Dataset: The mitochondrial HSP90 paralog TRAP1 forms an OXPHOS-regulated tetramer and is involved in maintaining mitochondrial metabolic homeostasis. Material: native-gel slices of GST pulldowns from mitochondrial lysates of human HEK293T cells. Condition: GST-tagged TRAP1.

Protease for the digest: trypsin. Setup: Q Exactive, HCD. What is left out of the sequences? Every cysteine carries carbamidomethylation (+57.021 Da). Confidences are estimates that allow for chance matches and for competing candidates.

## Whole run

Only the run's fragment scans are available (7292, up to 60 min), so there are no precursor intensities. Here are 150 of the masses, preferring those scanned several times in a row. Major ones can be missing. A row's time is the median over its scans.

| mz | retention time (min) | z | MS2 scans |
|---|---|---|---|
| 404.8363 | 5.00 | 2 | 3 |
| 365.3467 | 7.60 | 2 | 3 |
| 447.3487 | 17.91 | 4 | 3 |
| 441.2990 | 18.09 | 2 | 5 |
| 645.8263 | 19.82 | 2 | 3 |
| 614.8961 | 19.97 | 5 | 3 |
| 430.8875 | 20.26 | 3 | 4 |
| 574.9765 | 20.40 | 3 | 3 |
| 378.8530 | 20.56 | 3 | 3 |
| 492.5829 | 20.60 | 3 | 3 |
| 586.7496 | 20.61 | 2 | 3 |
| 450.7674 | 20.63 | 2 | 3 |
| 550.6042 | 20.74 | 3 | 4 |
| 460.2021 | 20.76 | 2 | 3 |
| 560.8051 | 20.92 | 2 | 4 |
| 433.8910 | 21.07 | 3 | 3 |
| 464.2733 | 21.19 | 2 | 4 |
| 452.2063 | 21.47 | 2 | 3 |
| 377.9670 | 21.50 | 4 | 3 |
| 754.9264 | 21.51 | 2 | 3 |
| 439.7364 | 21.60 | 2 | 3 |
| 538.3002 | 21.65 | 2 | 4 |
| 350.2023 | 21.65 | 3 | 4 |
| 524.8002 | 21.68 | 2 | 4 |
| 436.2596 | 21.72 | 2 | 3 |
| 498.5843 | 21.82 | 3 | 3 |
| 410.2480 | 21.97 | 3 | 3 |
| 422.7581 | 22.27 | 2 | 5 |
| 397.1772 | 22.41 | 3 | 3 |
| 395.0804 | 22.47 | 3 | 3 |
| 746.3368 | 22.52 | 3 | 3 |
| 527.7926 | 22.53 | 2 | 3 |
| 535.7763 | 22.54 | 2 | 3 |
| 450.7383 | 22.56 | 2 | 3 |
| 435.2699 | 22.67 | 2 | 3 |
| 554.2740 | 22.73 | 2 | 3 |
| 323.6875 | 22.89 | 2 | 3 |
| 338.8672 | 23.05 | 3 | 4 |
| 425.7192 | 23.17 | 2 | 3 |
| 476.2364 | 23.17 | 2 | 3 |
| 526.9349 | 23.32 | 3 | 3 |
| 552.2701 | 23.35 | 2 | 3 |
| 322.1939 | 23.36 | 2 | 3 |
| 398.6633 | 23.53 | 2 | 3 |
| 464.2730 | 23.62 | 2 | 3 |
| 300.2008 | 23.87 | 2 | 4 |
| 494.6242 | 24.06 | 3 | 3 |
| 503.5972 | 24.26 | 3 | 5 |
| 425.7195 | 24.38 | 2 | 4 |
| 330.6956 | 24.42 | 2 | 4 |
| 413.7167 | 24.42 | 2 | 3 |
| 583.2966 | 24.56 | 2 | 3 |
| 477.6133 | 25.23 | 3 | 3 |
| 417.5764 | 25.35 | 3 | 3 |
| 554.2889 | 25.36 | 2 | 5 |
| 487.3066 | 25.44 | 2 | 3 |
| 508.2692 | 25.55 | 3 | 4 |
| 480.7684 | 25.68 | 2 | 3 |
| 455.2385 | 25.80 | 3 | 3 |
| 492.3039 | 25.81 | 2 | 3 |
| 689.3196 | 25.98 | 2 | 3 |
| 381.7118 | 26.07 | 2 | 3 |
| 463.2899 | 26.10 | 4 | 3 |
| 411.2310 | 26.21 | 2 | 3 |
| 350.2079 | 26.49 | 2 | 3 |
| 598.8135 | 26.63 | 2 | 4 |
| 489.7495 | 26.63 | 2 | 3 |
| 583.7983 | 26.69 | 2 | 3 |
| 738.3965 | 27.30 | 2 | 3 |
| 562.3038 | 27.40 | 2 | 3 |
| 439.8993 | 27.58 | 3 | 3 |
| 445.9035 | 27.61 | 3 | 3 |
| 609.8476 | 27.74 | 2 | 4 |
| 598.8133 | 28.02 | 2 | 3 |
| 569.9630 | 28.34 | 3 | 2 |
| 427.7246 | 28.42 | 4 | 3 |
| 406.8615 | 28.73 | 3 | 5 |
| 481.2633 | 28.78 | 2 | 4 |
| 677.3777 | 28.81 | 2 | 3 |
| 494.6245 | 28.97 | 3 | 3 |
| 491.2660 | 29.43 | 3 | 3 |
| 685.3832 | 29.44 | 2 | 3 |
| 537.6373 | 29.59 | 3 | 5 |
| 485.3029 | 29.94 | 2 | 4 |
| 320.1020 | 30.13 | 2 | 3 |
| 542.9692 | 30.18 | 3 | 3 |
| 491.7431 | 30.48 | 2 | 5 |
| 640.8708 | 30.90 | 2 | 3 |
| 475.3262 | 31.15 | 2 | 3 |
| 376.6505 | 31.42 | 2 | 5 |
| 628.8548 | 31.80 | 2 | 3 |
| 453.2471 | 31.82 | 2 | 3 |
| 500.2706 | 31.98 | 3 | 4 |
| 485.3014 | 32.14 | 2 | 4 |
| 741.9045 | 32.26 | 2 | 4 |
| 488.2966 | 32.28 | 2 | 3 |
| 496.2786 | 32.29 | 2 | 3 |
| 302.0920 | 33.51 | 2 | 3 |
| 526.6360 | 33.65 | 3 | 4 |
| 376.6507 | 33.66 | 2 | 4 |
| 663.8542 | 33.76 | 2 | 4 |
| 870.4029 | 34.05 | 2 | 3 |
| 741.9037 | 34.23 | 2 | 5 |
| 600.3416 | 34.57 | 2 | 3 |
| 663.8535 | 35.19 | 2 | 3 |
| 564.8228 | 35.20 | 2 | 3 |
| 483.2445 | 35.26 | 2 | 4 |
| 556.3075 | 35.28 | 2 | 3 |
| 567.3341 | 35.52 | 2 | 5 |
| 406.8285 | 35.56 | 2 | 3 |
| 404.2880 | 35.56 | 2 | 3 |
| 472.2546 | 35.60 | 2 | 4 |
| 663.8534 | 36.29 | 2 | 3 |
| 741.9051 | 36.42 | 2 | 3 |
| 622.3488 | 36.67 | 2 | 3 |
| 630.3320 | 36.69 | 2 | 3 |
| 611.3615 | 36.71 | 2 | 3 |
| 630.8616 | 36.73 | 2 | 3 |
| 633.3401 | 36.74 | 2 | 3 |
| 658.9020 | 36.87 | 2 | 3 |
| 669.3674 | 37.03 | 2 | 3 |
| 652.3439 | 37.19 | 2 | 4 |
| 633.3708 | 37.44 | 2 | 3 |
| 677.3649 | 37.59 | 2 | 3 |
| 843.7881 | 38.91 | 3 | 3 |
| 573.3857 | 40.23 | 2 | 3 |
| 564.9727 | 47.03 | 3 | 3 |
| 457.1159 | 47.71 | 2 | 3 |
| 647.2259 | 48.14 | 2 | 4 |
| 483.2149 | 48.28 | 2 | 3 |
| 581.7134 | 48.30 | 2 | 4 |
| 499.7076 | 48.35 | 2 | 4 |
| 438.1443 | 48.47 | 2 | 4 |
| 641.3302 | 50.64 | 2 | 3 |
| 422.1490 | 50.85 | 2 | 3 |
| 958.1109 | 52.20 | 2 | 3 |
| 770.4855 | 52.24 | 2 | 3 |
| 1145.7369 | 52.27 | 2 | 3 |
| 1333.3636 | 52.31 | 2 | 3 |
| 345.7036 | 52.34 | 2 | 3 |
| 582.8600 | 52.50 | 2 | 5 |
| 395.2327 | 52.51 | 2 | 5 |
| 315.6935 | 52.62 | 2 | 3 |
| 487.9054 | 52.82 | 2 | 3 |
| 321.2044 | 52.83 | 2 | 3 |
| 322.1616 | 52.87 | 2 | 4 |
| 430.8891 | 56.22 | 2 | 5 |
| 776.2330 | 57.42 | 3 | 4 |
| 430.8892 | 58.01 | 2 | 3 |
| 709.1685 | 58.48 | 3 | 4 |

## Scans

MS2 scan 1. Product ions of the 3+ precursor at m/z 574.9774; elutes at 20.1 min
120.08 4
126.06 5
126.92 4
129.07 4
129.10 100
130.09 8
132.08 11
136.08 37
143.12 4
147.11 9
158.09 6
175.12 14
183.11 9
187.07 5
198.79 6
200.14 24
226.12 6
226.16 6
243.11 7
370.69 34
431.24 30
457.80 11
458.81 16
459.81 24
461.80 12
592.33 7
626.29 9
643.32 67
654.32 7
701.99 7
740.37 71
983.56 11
ID: AKIQDKEGIPPDQQR, high, 90%
Fragment ions:
* 175.12 = y1
* 431.24 = y3
* 643.32 = y5
* 740.37 = y6
* 370.69 = y6^2
* 200.14 = b2
* 983.56 = b9
* 158.09 = y1-NH3
* 626.29 = y5-NH3
* 183.11 = b2-NH3
* 187.07 = internal-EG

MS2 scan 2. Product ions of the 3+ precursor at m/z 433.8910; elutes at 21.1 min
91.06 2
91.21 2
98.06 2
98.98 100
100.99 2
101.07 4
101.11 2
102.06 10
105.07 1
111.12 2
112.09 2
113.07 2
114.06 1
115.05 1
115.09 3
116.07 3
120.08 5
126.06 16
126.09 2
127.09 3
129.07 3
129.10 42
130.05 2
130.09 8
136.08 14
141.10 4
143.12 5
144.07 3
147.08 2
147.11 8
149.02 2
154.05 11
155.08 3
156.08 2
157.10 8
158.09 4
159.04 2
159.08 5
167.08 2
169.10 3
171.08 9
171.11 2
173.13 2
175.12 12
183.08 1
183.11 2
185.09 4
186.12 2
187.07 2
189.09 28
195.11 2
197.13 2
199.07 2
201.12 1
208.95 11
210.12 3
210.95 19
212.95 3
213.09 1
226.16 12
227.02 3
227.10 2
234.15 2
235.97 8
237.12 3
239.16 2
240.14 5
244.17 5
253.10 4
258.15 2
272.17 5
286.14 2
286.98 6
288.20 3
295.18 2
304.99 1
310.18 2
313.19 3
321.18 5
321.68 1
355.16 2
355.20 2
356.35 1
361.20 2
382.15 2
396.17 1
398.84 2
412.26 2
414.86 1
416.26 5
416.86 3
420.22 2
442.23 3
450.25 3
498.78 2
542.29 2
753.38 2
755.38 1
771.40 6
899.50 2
ID: SESPKEPEQLR, high, 90%
Fragment ions:
* 175.12 = y1
* 288.20 = y2
* 416.26 = y3
* 321.68 = y5^2
* 771.40 = y6
* 899.50 = y7
* 450.25 = y7^2
* 498.78 = y8^2
* 542.29 = y9^2
* 158.09 = y1-NH3
* 753.38 = y6-H2O
* 199.07 = b2-H2O
* 189.09 = a2
* 101.07 = imm(Q)
* 101.11 = imm(K)
* 102.06 = imm(E)
* 112.09 = imm(R-NH3)

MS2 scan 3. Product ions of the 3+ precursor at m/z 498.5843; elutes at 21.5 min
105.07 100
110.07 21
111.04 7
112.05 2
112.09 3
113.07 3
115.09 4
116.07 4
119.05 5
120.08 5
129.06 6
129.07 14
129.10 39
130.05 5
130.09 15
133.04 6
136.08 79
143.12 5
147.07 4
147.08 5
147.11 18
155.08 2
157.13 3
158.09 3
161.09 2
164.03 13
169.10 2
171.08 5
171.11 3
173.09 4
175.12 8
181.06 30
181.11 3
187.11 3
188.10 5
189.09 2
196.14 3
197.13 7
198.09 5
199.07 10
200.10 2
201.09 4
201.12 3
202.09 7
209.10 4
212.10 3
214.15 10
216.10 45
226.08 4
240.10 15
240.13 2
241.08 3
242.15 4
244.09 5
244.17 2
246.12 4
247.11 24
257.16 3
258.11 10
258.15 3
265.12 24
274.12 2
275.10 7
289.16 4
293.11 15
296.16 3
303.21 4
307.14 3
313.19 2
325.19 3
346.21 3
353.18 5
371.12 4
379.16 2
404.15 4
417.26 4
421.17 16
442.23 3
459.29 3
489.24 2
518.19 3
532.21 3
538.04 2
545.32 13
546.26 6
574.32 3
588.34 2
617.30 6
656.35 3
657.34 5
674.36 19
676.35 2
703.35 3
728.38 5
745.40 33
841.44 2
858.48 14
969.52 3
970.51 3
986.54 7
ID: SQYEQLAEQNRK, very high, 99%
Fragment ions:
* 147.11 = y1
* 303.21 = y2
* 417.26 = y3
* 545.32 = y4
* 674.36 = y5
* 745.40 = y6
* 858.48 = y7
* 986.54 = y8
* 216.10 = b2
* 379.16 = b3
* 129.10 = y1-H2O
* 130.09 = y1-NH3
* 656.35 = y5-H2O
* 657.34 = y5-NH3
* 728.38 = y6-NH3
* 969.52 = y8-NH3
* 198.09 = b2-H2O
* 199.07 = b2-NH3
* 188.10 = a2
* 313.19 = internal-QLA
* 421.17 = internal-QYE
* 442.23 = internal-EQLA
* 112.09 = imm(R-NH3)
* 136.08 = imm(Y)
* 970.51 = y8-NH3 iso1

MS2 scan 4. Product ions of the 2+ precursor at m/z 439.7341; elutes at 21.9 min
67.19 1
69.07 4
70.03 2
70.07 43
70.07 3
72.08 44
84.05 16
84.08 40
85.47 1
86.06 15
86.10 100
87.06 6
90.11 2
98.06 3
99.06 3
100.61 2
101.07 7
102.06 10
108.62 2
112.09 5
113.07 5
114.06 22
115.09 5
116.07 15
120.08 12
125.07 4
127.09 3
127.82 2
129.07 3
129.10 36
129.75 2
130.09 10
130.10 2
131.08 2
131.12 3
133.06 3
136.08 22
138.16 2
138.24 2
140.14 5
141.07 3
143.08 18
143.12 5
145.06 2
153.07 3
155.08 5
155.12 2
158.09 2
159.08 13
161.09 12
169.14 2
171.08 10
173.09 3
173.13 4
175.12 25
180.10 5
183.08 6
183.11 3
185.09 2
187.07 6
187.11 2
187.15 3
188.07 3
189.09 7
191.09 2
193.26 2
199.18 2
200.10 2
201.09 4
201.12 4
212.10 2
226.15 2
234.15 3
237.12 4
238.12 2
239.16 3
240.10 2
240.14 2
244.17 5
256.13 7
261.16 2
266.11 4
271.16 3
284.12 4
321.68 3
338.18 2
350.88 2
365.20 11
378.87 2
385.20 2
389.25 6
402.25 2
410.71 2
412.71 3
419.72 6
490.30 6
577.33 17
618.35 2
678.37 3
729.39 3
ID: (ac)-ASTSTTIR, very high, 99%
Fragment ions:
* 175.12 = y1
* 389.25 = y3
* 490.30 = y4
* 577.33 = y5
* 114.06 = b1
* 201.09 = b2
* 158.09 = y1-NH3
* 183.08 = b2-H2O
* 284.12 = b3-H2O
* 86.06 = a1
* 173.09 = a2
* 86.10 = imm(L/I)
* 112.09 = imm(R-NH3)

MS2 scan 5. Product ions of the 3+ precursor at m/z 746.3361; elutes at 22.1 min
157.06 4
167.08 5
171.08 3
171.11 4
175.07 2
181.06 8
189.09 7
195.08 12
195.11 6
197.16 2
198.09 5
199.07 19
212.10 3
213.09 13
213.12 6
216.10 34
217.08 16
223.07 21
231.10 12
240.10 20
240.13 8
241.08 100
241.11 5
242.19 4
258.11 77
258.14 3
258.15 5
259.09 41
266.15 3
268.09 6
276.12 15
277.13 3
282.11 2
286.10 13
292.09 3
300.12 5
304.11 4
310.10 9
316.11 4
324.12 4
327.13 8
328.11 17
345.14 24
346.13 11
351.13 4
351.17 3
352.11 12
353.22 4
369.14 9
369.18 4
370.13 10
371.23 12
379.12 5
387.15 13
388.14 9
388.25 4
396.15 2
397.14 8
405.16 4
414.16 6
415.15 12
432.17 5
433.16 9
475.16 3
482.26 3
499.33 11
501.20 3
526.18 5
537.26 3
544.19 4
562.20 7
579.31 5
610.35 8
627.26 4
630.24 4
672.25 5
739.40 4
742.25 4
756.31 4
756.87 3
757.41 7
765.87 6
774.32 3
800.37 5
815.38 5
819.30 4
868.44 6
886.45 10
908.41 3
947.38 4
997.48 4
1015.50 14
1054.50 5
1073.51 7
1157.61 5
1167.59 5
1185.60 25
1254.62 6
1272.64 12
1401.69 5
ID: KLEKEEEEGISQESSEEEQ, very high, 99%
Fragment ions:
* 276.12 = y2
* 405.16 = y3
* 242.19 = b2
* 371.23 = b3
* 499.33 = b4
* 757.41 = b6
* 886.45 = b7
* 1015.50 = b8
* 1185.60 = b10
* 1272.64 = b11
* 258.11 = y2-H2O
* 259.09 = y2-NH3
* 387.15 = y3-H2O
* 388.14 = y3-NH3
* 819.30 = y7-H2O
* 353.22 = b3-H2O
* 610.35 = b5-H2O
* 739.40 = b6-H2O
* 868.44 = b7-H2O
* 997.48 = b8-H2O
* 1054.50 = b9-H2O
* 1167.59 = b10-H2O
* 1254.62 = b11-H2O
* 756.87 = b13-NH3^2
* 800.37 = b14-NH3^2
* 908.41 = b16-NH3^2
* 1157.61 = a10
* 240.13 = internal-GIS-H2O
* 258.15 = internal-GIS
* 286.10 = internal-ESS-H2O
* 304.11 = internal-ESS
* 316.11 = internal-EEG
* 327.13 = internal-SQE-H2O
* 328.11 = internal-SEE-H2O
* 345.14 = internal-SQE
* 346.13 = internal-SEE
* 432.17 = internal-SQES
* 433.16 = internal-ESSE
* 475.16 = internal-SEEE

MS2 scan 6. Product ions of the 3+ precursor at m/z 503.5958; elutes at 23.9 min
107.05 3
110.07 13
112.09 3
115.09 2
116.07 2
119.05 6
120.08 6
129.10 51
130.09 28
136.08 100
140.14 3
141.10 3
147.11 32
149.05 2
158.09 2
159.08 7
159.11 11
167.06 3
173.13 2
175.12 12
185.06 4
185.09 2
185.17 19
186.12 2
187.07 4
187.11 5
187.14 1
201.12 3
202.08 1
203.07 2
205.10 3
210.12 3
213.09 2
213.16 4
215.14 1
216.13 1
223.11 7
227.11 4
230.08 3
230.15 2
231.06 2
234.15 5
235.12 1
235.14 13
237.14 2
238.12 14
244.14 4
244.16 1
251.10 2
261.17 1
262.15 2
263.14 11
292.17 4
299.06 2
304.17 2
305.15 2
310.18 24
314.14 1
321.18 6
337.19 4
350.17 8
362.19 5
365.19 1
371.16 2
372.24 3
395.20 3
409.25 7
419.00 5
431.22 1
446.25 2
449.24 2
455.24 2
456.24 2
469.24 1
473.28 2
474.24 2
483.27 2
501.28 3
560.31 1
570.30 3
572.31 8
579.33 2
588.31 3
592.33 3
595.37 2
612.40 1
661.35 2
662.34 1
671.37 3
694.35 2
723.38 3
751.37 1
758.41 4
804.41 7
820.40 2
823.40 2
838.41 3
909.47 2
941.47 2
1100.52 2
ID: SRKESYSVYVYK, very high, 99%
Fragment ions:
* 147.11 = y1
* 310.18 = y2
* 409.25 = y3
* 572.31 = y4
* 671.37 = y5
* 758.41 = y6
* 244.14 = b2
* 372.24 = b3
* 501.28 = b4
* 588.31 = b5
* 751.37 = b6
* 838.41 = b7
* 469.24 = b8^2
* 1100.52 = b9
* 129.10 = y1-H2O
* 130.09 = y1-NH3
* 292.17 = y2-H2O
* 227.11 = b2-NH3
* 483.27 = b4-H2O
* 570.30 = b5-H2O
* 820.40 = b7-H2O
* 473.28 = a4
* 560.31 = a5
* 159.11 = internal-SV-CO
* 187.11 = internal-SV
* 223.11 = internal-SY-CO
* 235.14 = internal-VY-CO
* 251.10 = internal-SY
* 263.14 = internal-VY
* 350.17 = internal-YSV
* 449.24 = internal-SVYV
* 112.09 = imm(R-NH3)
* 136.08 = imm(Y)

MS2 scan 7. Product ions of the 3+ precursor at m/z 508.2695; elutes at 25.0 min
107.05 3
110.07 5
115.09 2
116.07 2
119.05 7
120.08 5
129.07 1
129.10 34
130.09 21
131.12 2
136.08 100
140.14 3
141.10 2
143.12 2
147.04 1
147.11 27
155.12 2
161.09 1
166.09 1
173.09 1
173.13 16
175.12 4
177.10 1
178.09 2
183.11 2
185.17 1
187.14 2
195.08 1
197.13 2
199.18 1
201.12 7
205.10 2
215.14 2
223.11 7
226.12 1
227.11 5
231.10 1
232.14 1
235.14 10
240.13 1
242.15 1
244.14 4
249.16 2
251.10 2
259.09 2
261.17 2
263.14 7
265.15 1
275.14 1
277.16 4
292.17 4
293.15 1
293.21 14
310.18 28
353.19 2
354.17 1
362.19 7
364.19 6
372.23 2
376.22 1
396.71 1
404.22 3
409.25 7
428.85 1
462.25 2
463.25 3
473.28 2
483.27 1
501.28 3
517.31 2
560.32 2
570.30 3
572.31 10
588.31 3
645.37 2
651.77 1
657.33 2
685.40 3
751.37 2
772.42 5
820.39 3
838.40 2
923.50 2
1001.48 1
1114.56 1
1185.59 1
ID: SRKESYSIYVYK, very high, 99%
Fragment ions:
* 147.11 = y1
* 310.18 = y2
* 409.25 = y3
* 572.31 = y4
* 685.40 = y5
* 772.42 = y6
* 244.14 = b2
* 372.23 = b3
* 501.28 = b4
* 588.31 = b5
* 751.37 = b6
* 838.40 = b7
* 1114.56 = b9
* 129.10 = y1-H2O
* 130.09 = y1-NH3
* 292.17 = y2-H2O
* 293.15 = y2-NH3
* 227.11 = b2-NH3
* 483.27 = b4-H2O
* 570.30 = b5-H2O
* 820.39 = b7-H2O
* 473.28 = a4
* 560.32 = a5
* 173.13 = internal-SI-CO
* 183.11 = internal-SI-H2O
* 201.12 = internal-SI
* 223.11 = internal-SY-CO
* 235.14 = internal-YV-CO
* 249.16 = internal-IY-CO
* 251.10 = internal-SY
* 263.14 = internal-YV
* 277.16 = internal-IY
* 364.19 = internal-YSI
* 376.22 = internal-IYV
* 463.25 = internal-SIYV
* 136.08 = imm(Y)

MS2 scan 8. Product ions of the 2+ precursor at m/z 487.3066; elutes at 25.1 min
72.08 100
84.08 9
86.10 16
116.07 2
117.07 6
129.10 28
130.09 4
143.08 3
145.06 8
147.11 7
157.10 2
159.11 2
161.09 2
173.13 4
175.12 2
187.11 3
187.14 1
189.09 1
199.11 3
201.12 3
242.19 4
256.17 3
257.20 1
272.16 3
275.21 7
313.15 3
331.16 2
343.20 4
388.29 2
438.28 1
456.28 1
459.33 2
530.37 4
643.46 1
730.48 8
ID: SGVSLAALKK, very high, 99%
Fragment ions:
* 147.11 = y1
* 275.21 = y2
* 388.29 = y3
* 459.33 = y4
* 530.37 = y5
* 643.46 = y6
* 730.48 = y7
* 145.06 = b2
* 331.16 = b4
* 129.10 = y1-H2O
* 130.09 = y1-NH3
* 257.20 = y2-H2O
* 313.15 = b4-H2O
* 117.07 = a2
* 143.08 = internal-AA
* 157.10 = internal-GV
* 159.11 = internal-VS-CO
* 173.13 = internal-SL-CO
* 187.11 = internal-VS
* 201.12 = internal-SL
* 242.19 = internal-LK
* 256.17 = internal-LAA
* 272.16 = internal-SLA
* 343.20 = internal-SLAA
* 72.08 = imm(V)
* 84.08 = imm(K-NH3)
* 86.10 = imm(L/I)

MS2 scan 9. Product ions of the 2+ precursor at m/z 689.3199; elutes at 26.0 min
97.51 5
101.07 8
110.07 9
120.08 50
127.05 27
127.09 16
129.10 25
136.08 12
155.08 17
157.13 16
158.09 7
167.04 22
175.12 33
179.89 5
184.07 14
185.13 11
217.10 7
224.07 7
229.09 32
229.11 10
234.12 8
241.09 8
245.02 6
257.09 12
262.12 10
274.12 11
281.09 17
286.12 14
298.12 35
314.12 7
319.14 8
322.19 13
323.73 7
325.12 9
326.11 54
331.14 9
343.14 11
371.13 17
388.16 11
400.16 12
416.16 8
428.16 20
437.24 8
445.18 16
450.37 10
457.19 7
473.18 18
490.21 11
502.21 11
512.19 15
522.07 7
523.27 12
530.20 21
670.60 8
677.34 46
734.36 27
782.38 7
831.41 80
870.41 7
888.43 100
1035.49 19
ID: GGGGNFGPGPGSNFR, very high, 99%
Fragment ions:
* 175.12 = y1
* 322.19 = y2
* 523.27 = y4
* 677.34 = y6
* 734.36 = y7
* 831.41 = y8
* 888.43 = y9
* 229.09 = b4
* 343.14 = b5
* 490.21 = b6
* 158.09 = y1-NH3
* 325.12 = b5-H2O
* 326.11 = b5-NH3
* 473.18 = b6-NH3
* 530.20 = b7-NH3
* 127.09 = internal-GP-CO
* 155.08 = internal-GP
* 234.12 = internal-NF-CO
* 262.12 = internal-NF
* 286.12 = internal-GGGN
* 319.14 = internal-GNF
* 120.08 = imm(F)

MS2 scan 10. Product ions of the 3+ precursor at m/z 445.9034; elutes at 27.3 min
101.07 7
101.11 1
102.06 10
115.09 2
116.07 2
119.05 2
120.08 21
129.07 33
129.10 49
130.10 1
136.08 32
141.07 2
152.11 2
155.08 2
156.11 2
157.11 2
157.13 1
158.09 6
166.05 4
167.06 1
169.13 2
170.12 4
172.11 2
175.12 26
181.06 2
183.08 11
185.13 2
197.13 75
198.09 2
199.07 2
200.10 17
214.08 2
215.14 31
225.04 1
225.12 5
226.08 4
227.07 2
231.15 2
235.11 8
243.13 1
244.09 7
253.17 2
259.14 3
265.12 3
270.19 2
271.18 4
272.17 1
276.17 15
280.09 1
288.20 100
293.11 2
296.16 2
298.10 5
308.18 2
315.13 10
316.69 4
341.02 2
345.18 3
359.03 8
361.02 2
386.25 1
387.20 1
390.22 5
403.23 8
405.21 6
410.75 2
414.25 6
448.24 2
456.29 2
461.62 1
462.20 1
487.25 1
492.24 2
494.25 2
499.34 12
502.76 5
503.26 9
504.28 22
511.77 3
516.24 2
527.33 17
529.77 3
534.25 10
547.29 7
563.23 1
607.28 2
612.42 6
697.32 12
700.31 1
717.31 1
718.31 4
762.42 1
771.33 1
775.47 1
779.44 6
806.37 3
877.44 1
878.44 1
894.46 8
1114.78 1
ID: EIAQDFKTDLR, very high, 99%
Fragment ions:
* 175.12 = y1
* 288.20 = y2
* 403.23 = y3
* 504.28 = y4
* 316.69 = y5^2
* 779.44 = y6
* 390.22 = y6^2
* 894.46 = y7
* 511.77 = y8^2
* 547.29 = y9^2
* 243.13 = b2
* 157.11 = y1-H2O
* 158.09 = y1-NH3
* 270.19 = y2-H2O
* 271.18 = y2-NH3
* 487.25 = y4-NH3
* 308.18 = y5-NH3^2
* 762.42 = y6-NH3
* 877.44 = y7-NH3
* 502.76 = y8-H2O^2
* 503.26 = y8-NH3^2
* 225.12 = b2-H2O
* 296.16 = b3-H2O
* 516.24 = b9-NH3^2
* 102.06 = a1
* 215.14 = a2
* 315.13 = internal-AQD
* 345.18 = internal-KTD
* 462.20 = internal-AQDF
* 492.24 = internal-DFKT
* 101.07 = imm(Q)
* 101.11 = imm(K)
* 120.08 = imm(F)

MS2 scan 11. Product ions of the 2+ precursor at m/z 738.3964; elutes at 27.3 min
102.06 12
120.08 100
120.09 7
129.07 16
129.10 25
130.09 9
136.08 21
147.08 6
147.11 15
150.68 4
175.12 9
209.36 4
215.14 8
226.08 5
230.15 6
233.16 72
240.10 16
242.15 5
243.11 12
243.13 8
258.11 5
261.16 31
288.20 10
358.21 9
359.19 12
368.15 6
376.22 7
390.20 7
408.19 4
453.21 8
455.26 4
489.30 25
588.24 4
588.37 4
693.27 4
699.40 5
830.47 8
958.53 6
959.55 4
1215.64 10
ID: FLEQQNQVLQTK, very high, 99%
Fragment ions:
* 147.11 = y1
* 376.22 = y3
* 489.30 = y4
* 588.37 = y5
* 830.47 = y7
* 958.53 = y8
* 1215.64 = y10
* 261.16 = b2
* 390.20 = b3
* 129.10 = y1-H2O
* 130.09 = y1-NH3
* 230.15 = y2-H2O
* 358.21 = y3-H2O
* 359.19 = y3-NH3
* 699.40 = y6-NH3
* 233.16 = a2
* 215.14 = internal-LE-CO
* 240.10 = internal-EQ-H2O
* 242.15 = internal-LQ
* 243.11 = internal-QN
* 243.13 = internal-LE
* 258.11 = internal-EQ
* 102.06 = imm(E)
* 120.08 = imm(F)

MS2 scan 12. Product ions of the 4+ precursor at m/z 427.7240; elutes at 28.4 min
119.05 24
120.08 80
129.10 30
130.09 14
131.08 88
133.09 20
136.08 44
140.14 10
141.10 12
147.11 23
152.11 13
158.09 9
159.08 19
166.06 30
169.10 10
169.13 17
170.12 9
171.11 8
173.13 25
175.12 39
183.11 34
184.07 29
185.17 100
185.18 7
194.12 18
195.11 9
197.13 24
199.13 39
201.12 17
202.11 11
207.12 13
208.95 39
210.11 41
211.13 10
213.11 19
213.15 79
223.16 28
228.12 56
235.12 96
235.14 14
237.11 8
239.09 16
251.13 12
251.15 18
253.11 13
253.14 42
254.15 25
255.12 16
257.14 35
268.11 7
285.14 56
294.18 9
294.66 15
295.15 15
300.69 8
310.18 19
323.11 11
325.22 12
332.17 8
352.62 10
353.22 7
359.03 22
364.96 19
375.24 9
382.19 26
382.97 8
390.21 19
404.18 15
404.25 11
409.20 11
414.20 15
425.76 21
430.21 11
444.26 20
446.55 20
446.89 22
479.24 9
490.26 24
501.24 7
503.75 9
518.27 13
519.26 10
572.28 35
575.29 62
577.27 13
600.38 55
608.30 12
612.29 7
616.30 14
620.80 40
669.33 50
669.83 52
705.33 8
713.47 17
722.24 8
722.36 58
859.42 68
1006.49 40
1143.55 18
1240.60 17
ID: VLSAPPHFHFGQTNR, very high, 99%
Fragment ions:
* 175.12 = y1
* 390.21 = y3
* 518.27 = y4
* 575.29 = y5
* 722.36 = y6
* 859.42 = y7
* 430.21 = y7^2
* 1006.49 = y8
* 503.75 = y8^2
* 1143.55 = y9
* 572.28 = y9^2
* 1240.60 = y10
* 620.80 = y10^2
* 414.20 = y10^3
* 669.33 = y11^2
* 446.55 = y11^3
* 158.09 = y1-NH3
* 501.24 = y4-NH3
* 251.13 = y4-NH3^2
* 705.33 = y6-NH3
* 612.29 = y10-NH3^2
* 353.22 = b4-H2O
* 185.17 = a2
* 332.17 = internal-PPH
* 382.19 = internal-PHF
* 479.24 = internal-PPHF
* 616.30 = internal-PPHFH
* 120.08 = imm(F)
* 446.89 = y11^3 iso1
* 669.83 = y11^2 iso1

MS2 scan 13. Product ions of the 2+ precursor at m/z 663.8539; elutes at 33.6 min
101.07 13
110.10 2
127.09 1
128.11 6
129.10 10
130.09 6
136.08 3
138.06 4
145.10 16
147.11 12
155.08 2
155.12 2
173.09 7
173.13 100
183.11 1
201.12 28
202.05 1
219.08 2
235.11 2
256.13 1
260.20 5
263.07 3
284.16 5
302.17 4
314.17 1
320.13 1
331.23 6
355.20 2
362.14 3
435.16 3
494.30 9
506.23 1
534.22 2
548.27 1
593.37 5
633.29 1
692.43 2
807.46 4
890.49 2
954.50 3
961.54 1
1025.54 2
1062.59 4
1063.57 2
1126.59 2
ID: TVTAM(ox)DVVYALK, very high, 99%
Fragment ions:
* 147.11 = y1
* 260.20 = y2
* 331.23 = y3
* 494.30 = y4
* 593.37 = y5
* 692.43 = y6
* 807.46 = y7
* 954.50 = y8
* 1025.54 = y9
* 1126.59 = y10
* 201.12 = b2
* 302.17 = b3
* 129.10 = y1-H2O
* 130.09 = y1-NH3
* 890.49 = y8-CH4SO
* 961.54 = y9-CH4SO
* 1062.59 = y10-CH4SO
* 183.11 = b2-H2O
* 284.16 = b3-H2O
* 355.20 = b4-H2O
* 173.13 = a2
* 145.10 = internal-TA-CO
* 155.08 = internal-TA-H2O
* 173.09 = internal-TA
* 219.08 = internal-AM(ox)
* 235.11 = internal-YA
* 263.07 = internal-M(ox)D
* 314.17 = internal-DVV
* 320.13 = internal-TAM(ox)
* 362.14 = internal-M(ox)DV
* 435.16 = internal-TAM(ox)D
* 136.08 = imm(Y)

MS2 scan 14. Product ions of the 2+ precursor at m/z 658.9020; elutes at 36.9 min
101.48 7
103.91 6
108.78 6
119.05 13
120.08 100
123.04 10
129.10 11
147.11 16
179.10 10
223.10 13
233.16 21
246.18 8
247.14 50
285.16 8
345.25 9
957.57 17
ID: VFIGNLNTLVVK, high, 90%
Fragment ions:
* 147.11 = y1
* 246.18 = y2
* 345.25 = y3
* 957.57 = y9
* 247.14 = b2
* 129.10 = y1-H2O
* 285.16 = internal-IGN
* 120.08 = imm(F)

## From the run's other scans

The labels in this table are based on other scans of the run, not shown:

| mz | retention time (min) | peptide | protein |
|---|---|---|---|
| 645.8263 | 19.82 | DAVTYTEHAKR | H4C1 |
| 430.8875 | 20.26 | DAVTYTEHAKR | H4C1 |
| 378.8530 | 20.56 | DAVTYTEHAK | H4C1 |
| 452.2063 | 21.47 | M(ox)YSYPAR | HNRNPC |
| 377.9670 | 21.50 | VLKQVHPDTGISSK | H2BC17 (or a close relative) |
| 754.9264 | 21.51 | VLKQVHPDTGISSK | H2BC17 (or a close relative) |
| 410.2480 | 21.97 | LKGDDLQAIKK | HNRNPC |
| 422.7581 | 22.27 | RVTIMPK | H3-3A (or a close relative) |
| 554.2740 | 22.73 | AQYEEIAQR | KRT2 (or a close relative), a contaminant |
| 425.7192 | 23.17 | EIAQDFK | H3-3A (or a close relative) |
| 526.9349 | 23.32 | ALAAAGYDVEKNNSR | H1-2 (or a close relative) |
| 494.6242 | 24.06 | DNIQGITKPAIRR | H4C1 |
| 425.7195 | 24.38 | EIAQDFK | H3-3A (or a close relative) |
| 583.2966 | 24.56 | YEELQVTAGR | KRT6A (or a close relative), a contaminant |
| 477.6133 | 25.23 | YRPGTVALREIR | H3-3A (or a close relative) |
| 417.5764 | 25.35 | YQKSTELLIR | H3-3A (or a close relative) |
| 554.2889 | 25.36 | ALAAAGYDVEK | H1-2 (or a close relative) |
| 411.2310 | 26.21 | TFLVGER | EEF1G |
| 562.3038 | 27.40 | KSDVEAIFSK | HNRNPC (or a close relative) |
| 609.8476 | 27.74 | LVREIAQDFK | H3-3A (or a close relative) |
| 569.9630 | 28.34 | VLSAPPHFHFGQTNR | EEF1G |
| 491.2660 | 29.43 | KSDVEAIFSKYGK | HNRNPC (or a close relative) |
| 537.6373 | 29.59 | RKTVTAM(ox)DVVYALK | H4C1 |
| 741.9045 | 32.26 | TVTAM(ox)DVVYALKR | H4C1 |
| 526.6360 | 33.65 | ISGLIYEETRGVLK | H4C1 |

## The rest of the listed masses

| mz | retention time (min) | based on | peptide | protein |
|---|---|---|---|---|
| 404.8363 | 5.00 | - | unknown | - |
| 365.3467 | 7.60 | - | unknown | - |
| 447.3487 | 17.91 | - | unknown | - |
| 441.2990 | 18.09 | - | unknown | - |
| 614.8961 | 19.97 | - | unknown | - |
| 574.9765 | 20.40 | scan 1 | AKIQDKEGIPPDQQR | UBA52 (or a close relative) |
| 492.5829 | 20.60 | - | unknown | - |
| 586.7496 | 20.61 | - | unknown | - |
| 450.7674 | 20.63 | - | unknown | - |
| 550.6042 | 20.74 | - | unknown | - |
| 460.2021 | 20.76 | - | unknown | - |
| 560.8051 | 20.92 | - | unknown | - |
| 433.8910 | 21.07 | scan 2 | SESPKEPEQLR | HNRNPA1 (or a close relative) |
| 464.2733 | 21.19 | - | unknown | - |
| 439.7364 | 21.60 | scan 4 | (ac)-ASTSTTIR | KRT6A (or a close relative), a contaminant |
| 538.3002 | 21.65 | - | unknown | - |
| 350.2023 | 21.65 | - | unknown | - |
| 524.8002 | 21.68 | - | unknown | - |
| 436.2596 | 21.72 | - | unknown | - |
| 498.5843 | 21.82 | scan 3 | SQYEQLAEQNRK | KRT10 (or a close relative), a contaminant |
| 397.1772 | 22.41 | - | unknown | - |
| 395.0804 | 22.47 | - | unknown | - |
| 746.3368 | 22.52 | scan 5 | KLEKEEEEGISQESSEEEQ | HMGA1 |
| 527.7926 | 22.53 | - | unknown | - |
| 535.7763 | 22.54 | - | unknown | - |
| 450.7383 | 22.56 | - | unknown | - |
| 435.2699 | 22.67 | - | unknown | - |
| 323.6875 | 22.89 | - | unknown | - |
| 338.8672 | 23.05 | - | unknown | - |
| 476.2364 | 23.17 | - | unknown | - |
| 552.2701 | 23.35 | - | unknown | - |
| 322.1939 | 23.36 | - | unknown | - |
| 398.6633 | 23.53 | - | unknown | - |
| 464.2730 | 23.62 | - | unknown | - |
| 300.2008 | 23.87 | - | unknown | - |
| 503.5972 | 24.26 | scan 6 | SRKESYSVYVYK | H2BC9 (or a close relative) |
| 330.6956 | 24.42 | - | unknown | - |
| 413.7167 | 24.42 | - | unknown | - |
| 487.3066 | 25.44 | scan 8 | SGVSLAALKK | H1-2 (or a close relative) |
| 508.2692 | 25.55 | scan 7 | SRKESYSIYVYK | H2BC17 (or a close relative) |
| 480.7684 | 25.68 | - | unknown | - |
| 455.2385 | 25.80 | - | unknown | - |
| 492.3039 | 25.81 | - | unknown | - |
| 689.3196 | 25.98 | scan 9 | GGGGNFGPGPGSNFR | HNRNPA2B1 |
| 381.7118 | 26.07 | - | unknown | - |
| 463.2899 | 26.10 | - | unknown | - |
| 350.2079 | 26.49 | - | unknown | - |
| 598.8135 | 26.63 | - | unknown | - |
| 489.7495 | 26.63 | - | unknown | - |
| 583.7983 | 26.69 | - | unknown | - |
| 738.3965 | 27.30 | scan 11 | FLEQQNQVLQTK | KRT2 (or a close relative), a contaminant |
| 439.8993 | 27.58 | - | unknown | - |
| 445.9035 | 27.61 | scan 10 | EIAQDFKTDLR | H3-3A (or a close relative) |
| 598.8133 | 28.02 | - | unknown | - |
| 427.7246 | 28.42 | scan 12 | VLSAPPHFHFGQTNR | EEF1G |
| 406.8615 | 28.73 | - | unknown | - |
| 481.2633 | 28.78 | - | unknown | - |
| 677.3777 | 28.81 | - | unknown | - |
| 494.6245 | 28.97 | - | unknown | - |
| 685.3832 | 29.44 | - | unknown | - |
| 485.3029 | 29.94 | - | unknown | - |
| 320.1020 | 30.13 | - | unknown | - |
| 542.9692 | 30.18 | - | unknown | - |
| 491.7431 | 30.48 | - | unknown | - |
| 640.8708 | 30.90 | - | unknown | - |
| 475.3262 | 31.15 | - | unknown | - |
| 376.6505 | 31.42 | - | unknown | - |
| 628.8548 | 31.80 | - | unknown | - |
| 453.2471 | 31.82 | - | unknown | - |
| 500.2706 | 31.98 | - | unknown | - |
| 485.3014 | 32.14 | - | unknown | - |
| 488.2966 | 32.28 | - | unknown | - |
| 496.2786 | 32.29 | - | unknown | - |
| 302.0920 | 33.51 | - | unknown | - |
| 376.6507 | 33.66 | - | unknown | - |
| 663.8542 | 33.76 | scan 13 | TVTAM(ox)DVVYALK | H4C1 |
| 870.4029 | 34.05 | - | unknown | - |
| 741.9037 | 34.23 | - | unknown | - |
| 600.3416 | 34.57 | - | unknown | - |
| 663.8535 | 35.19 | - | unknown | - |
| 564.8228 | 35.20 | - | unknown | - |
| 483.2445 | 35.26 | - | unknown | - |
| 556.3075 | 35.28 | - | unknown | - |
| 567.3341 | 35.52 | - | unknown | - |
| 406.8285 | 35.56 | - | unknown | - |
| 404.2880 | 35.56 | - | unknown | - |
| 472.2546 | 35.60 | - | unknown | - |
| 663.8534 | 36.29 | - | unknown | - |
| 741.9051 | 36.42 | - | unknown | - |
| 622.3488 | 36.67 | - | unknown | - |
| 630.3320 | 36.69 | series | probably an ethoxylated polymer, one of a series with steps of C2H4O | - |
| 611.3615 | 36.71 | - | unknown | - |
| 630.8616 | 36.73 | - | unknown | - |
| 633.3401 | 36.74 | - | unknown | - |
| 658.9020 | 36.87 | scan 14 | VFIGNLNTLVVK | HNRNPC (or a close relative) |
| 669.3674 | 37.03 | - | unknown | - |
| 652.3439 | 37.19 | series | probably an ethoxylated polymer, one of a series with steps of C2H4O | - |
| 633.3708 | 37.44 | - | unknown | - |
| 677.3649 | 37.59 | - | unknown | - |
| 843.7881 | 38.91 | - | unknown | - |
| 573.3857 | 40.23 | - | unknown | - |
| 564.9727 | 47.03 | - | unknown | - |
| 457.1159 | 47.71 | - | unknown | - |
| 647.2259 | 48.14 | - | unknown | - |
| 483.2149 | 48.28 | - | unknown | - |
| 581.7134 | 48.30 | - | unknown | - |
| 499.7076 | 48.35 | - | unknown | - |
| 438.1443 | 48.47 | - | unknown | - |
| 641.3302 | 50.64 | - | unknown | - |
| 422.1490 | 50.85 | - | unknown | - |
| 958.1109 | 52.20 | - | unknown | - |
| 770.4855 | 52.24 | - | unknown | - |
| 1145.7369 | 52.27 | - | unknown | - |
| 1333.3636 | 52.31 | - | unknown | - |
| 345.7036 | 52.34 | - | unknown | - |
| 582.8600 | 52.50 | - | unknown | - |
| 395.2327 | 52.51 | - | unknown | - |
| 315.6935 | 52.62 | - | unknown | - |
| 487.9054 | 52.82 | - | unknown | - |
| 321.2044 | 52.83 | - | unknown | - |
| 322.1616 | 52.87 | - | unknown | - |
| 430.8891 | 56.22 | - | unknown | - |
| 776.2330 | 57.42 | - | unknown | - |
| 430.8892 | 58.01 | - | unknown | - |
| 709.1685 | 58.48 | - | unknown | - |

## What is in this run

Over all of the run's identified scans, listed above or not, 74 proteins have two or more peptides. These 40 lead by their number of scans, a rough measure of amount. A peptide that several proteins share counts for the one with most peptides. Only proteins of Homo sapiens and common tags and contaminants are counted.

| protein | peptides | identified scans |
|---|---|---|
| Histone H4 (H4C1, P62805) | 19 | 155 |
| Histone H3.3 (H3-3A, P84243) (or a close relative) | 13 | 93 |
| Histone H2B type 1-O (H2BC17, P23527) (or a close relative) | 12 | 65 |
| Histone H2A type 1-C (H2AC6, Q93077) (or a close relative) | 6 | 58 |
| Trypsin (P00761, Sus scrofa), a common contaminant | 2 | 51 |
| Heterogeneous nuclear ribonucleoproteins C1/C2 (HNRNPC, P07910) | 15 | 37 |
| Histone H1.2 (H1-2, P16403) | 14 | 30 |
| Keratin, type II cytoskeletal 1 (KRT1, P04264), a common contaminant | 14 | 23 |
| Keratin, type I cytoskeletal 10 (KRT10, P13645), a common contaminant | 17 | 22 |
| Keratin, type I cytoskeletal 9 (KRT9, P35527), a common contaminant | 16 | 21 |
| Keratin, type II cytoskeletal 2 epidermal (KRT2, P35908), a common contaminant | 15 | 21 |
| Elongation factor 1-gamma (EEF1G, P26641) | 11 | 21 |
| Ubiquitin-ribosomal protein eL40 fusion protein (UBA52, P62987) (or a close relative) | 6 | 18 |
| Heterogeneous nuclear ribonucleoproteins A2/B1 (HNRNPA2B1, P22626) | 12 | 17 |
| Heterogeneous nuclear ribonucleoprotein A1 (HNRNPA1, P09651) | 9 | 16 |
| Histone H2B type 1-H (H2BC9, Q93079) (or a close relative) | 4 | 12 |
| Heat shock protein 75 kDa, mitochondrial (TRAP1, Q12931) | 10 | 11 |
| Heterogeneous nuclear ribonucleoprotein A3 (HNRNPA3, P51991) | 8 | 11 |
| Large ribosomal subunit protein uL18 (RPL5, P46777) | 10 | 10 |
| High mobility group protein HMG-I/HMG-Y (HMGA1, P17096) | 6 | 9 |
| ATP-dependent RNA helicase A (DHX9, Q08211) | 8 | 8 |
| High mobility group protein HMGI-C (HMGA2, P52926) | 4 | 8 |
| Heterogeneous nuclear ribonucleoprotein R (HNRNPR, O43390) | 7 | 7 |
| Large ribosomal subunit protein uL24 (RPL26, P61254) | 7 | 7 |
| RNA-binding motif protein, X chromosome (RBMX, P38159) | 5 | 6 |
| Large ribosomal subunit protein eL22 (RPL22, P35268) | 4 | 6 |
| Large ribosomal subunit protein eL29 (RPL29, P47914) | 4 | 6 |
| Keratin, type II cytoskeletal 6A (KRT6A, P02538) (or a close relative), a common contaminant | 5 | 5 |
| Y-box-binding protein 1 (YBX1, P67809) | 5 | 5 |
| Histone H1.10 (H1-10, Q92522) | 4 | 5 |
| Glutathione S-transferase class-mu 26 kDa isozyme (P08515, Schistosoma japonicum) | 3 | 5 |
| Keratin, type II cytoskeletal 5 (KRT5, P13647), a common contaminant | 4 | 4 |
| Interleukin enhancer-binding factor 3 (ILF3, Q12906) | 4 | 4 |
| Transcription factor A, mitochondrial (TFAM, Q00059) | 4 | 4 |
| Elongation factor 1-beta (EEF1B2, P24534) | 4 | 4 |
| Actin, cytoplasmic 2 (ACTG1, P63261) (or a close relative) | 3 | 4 |
| Core histone macro-H2A.1 (MACROH2A1, O75367) | 3 | 4 |
| Single-stranded DNA-binding protein, mitochondrial (SSBP1, Q04837) | 3 | 4 |
| Large ribosomal subunit protein uL23 (RPL23A, P62750) | 3 | 4 |
| Histone H1.4 (H1-4, P10412) | 2 | 4 |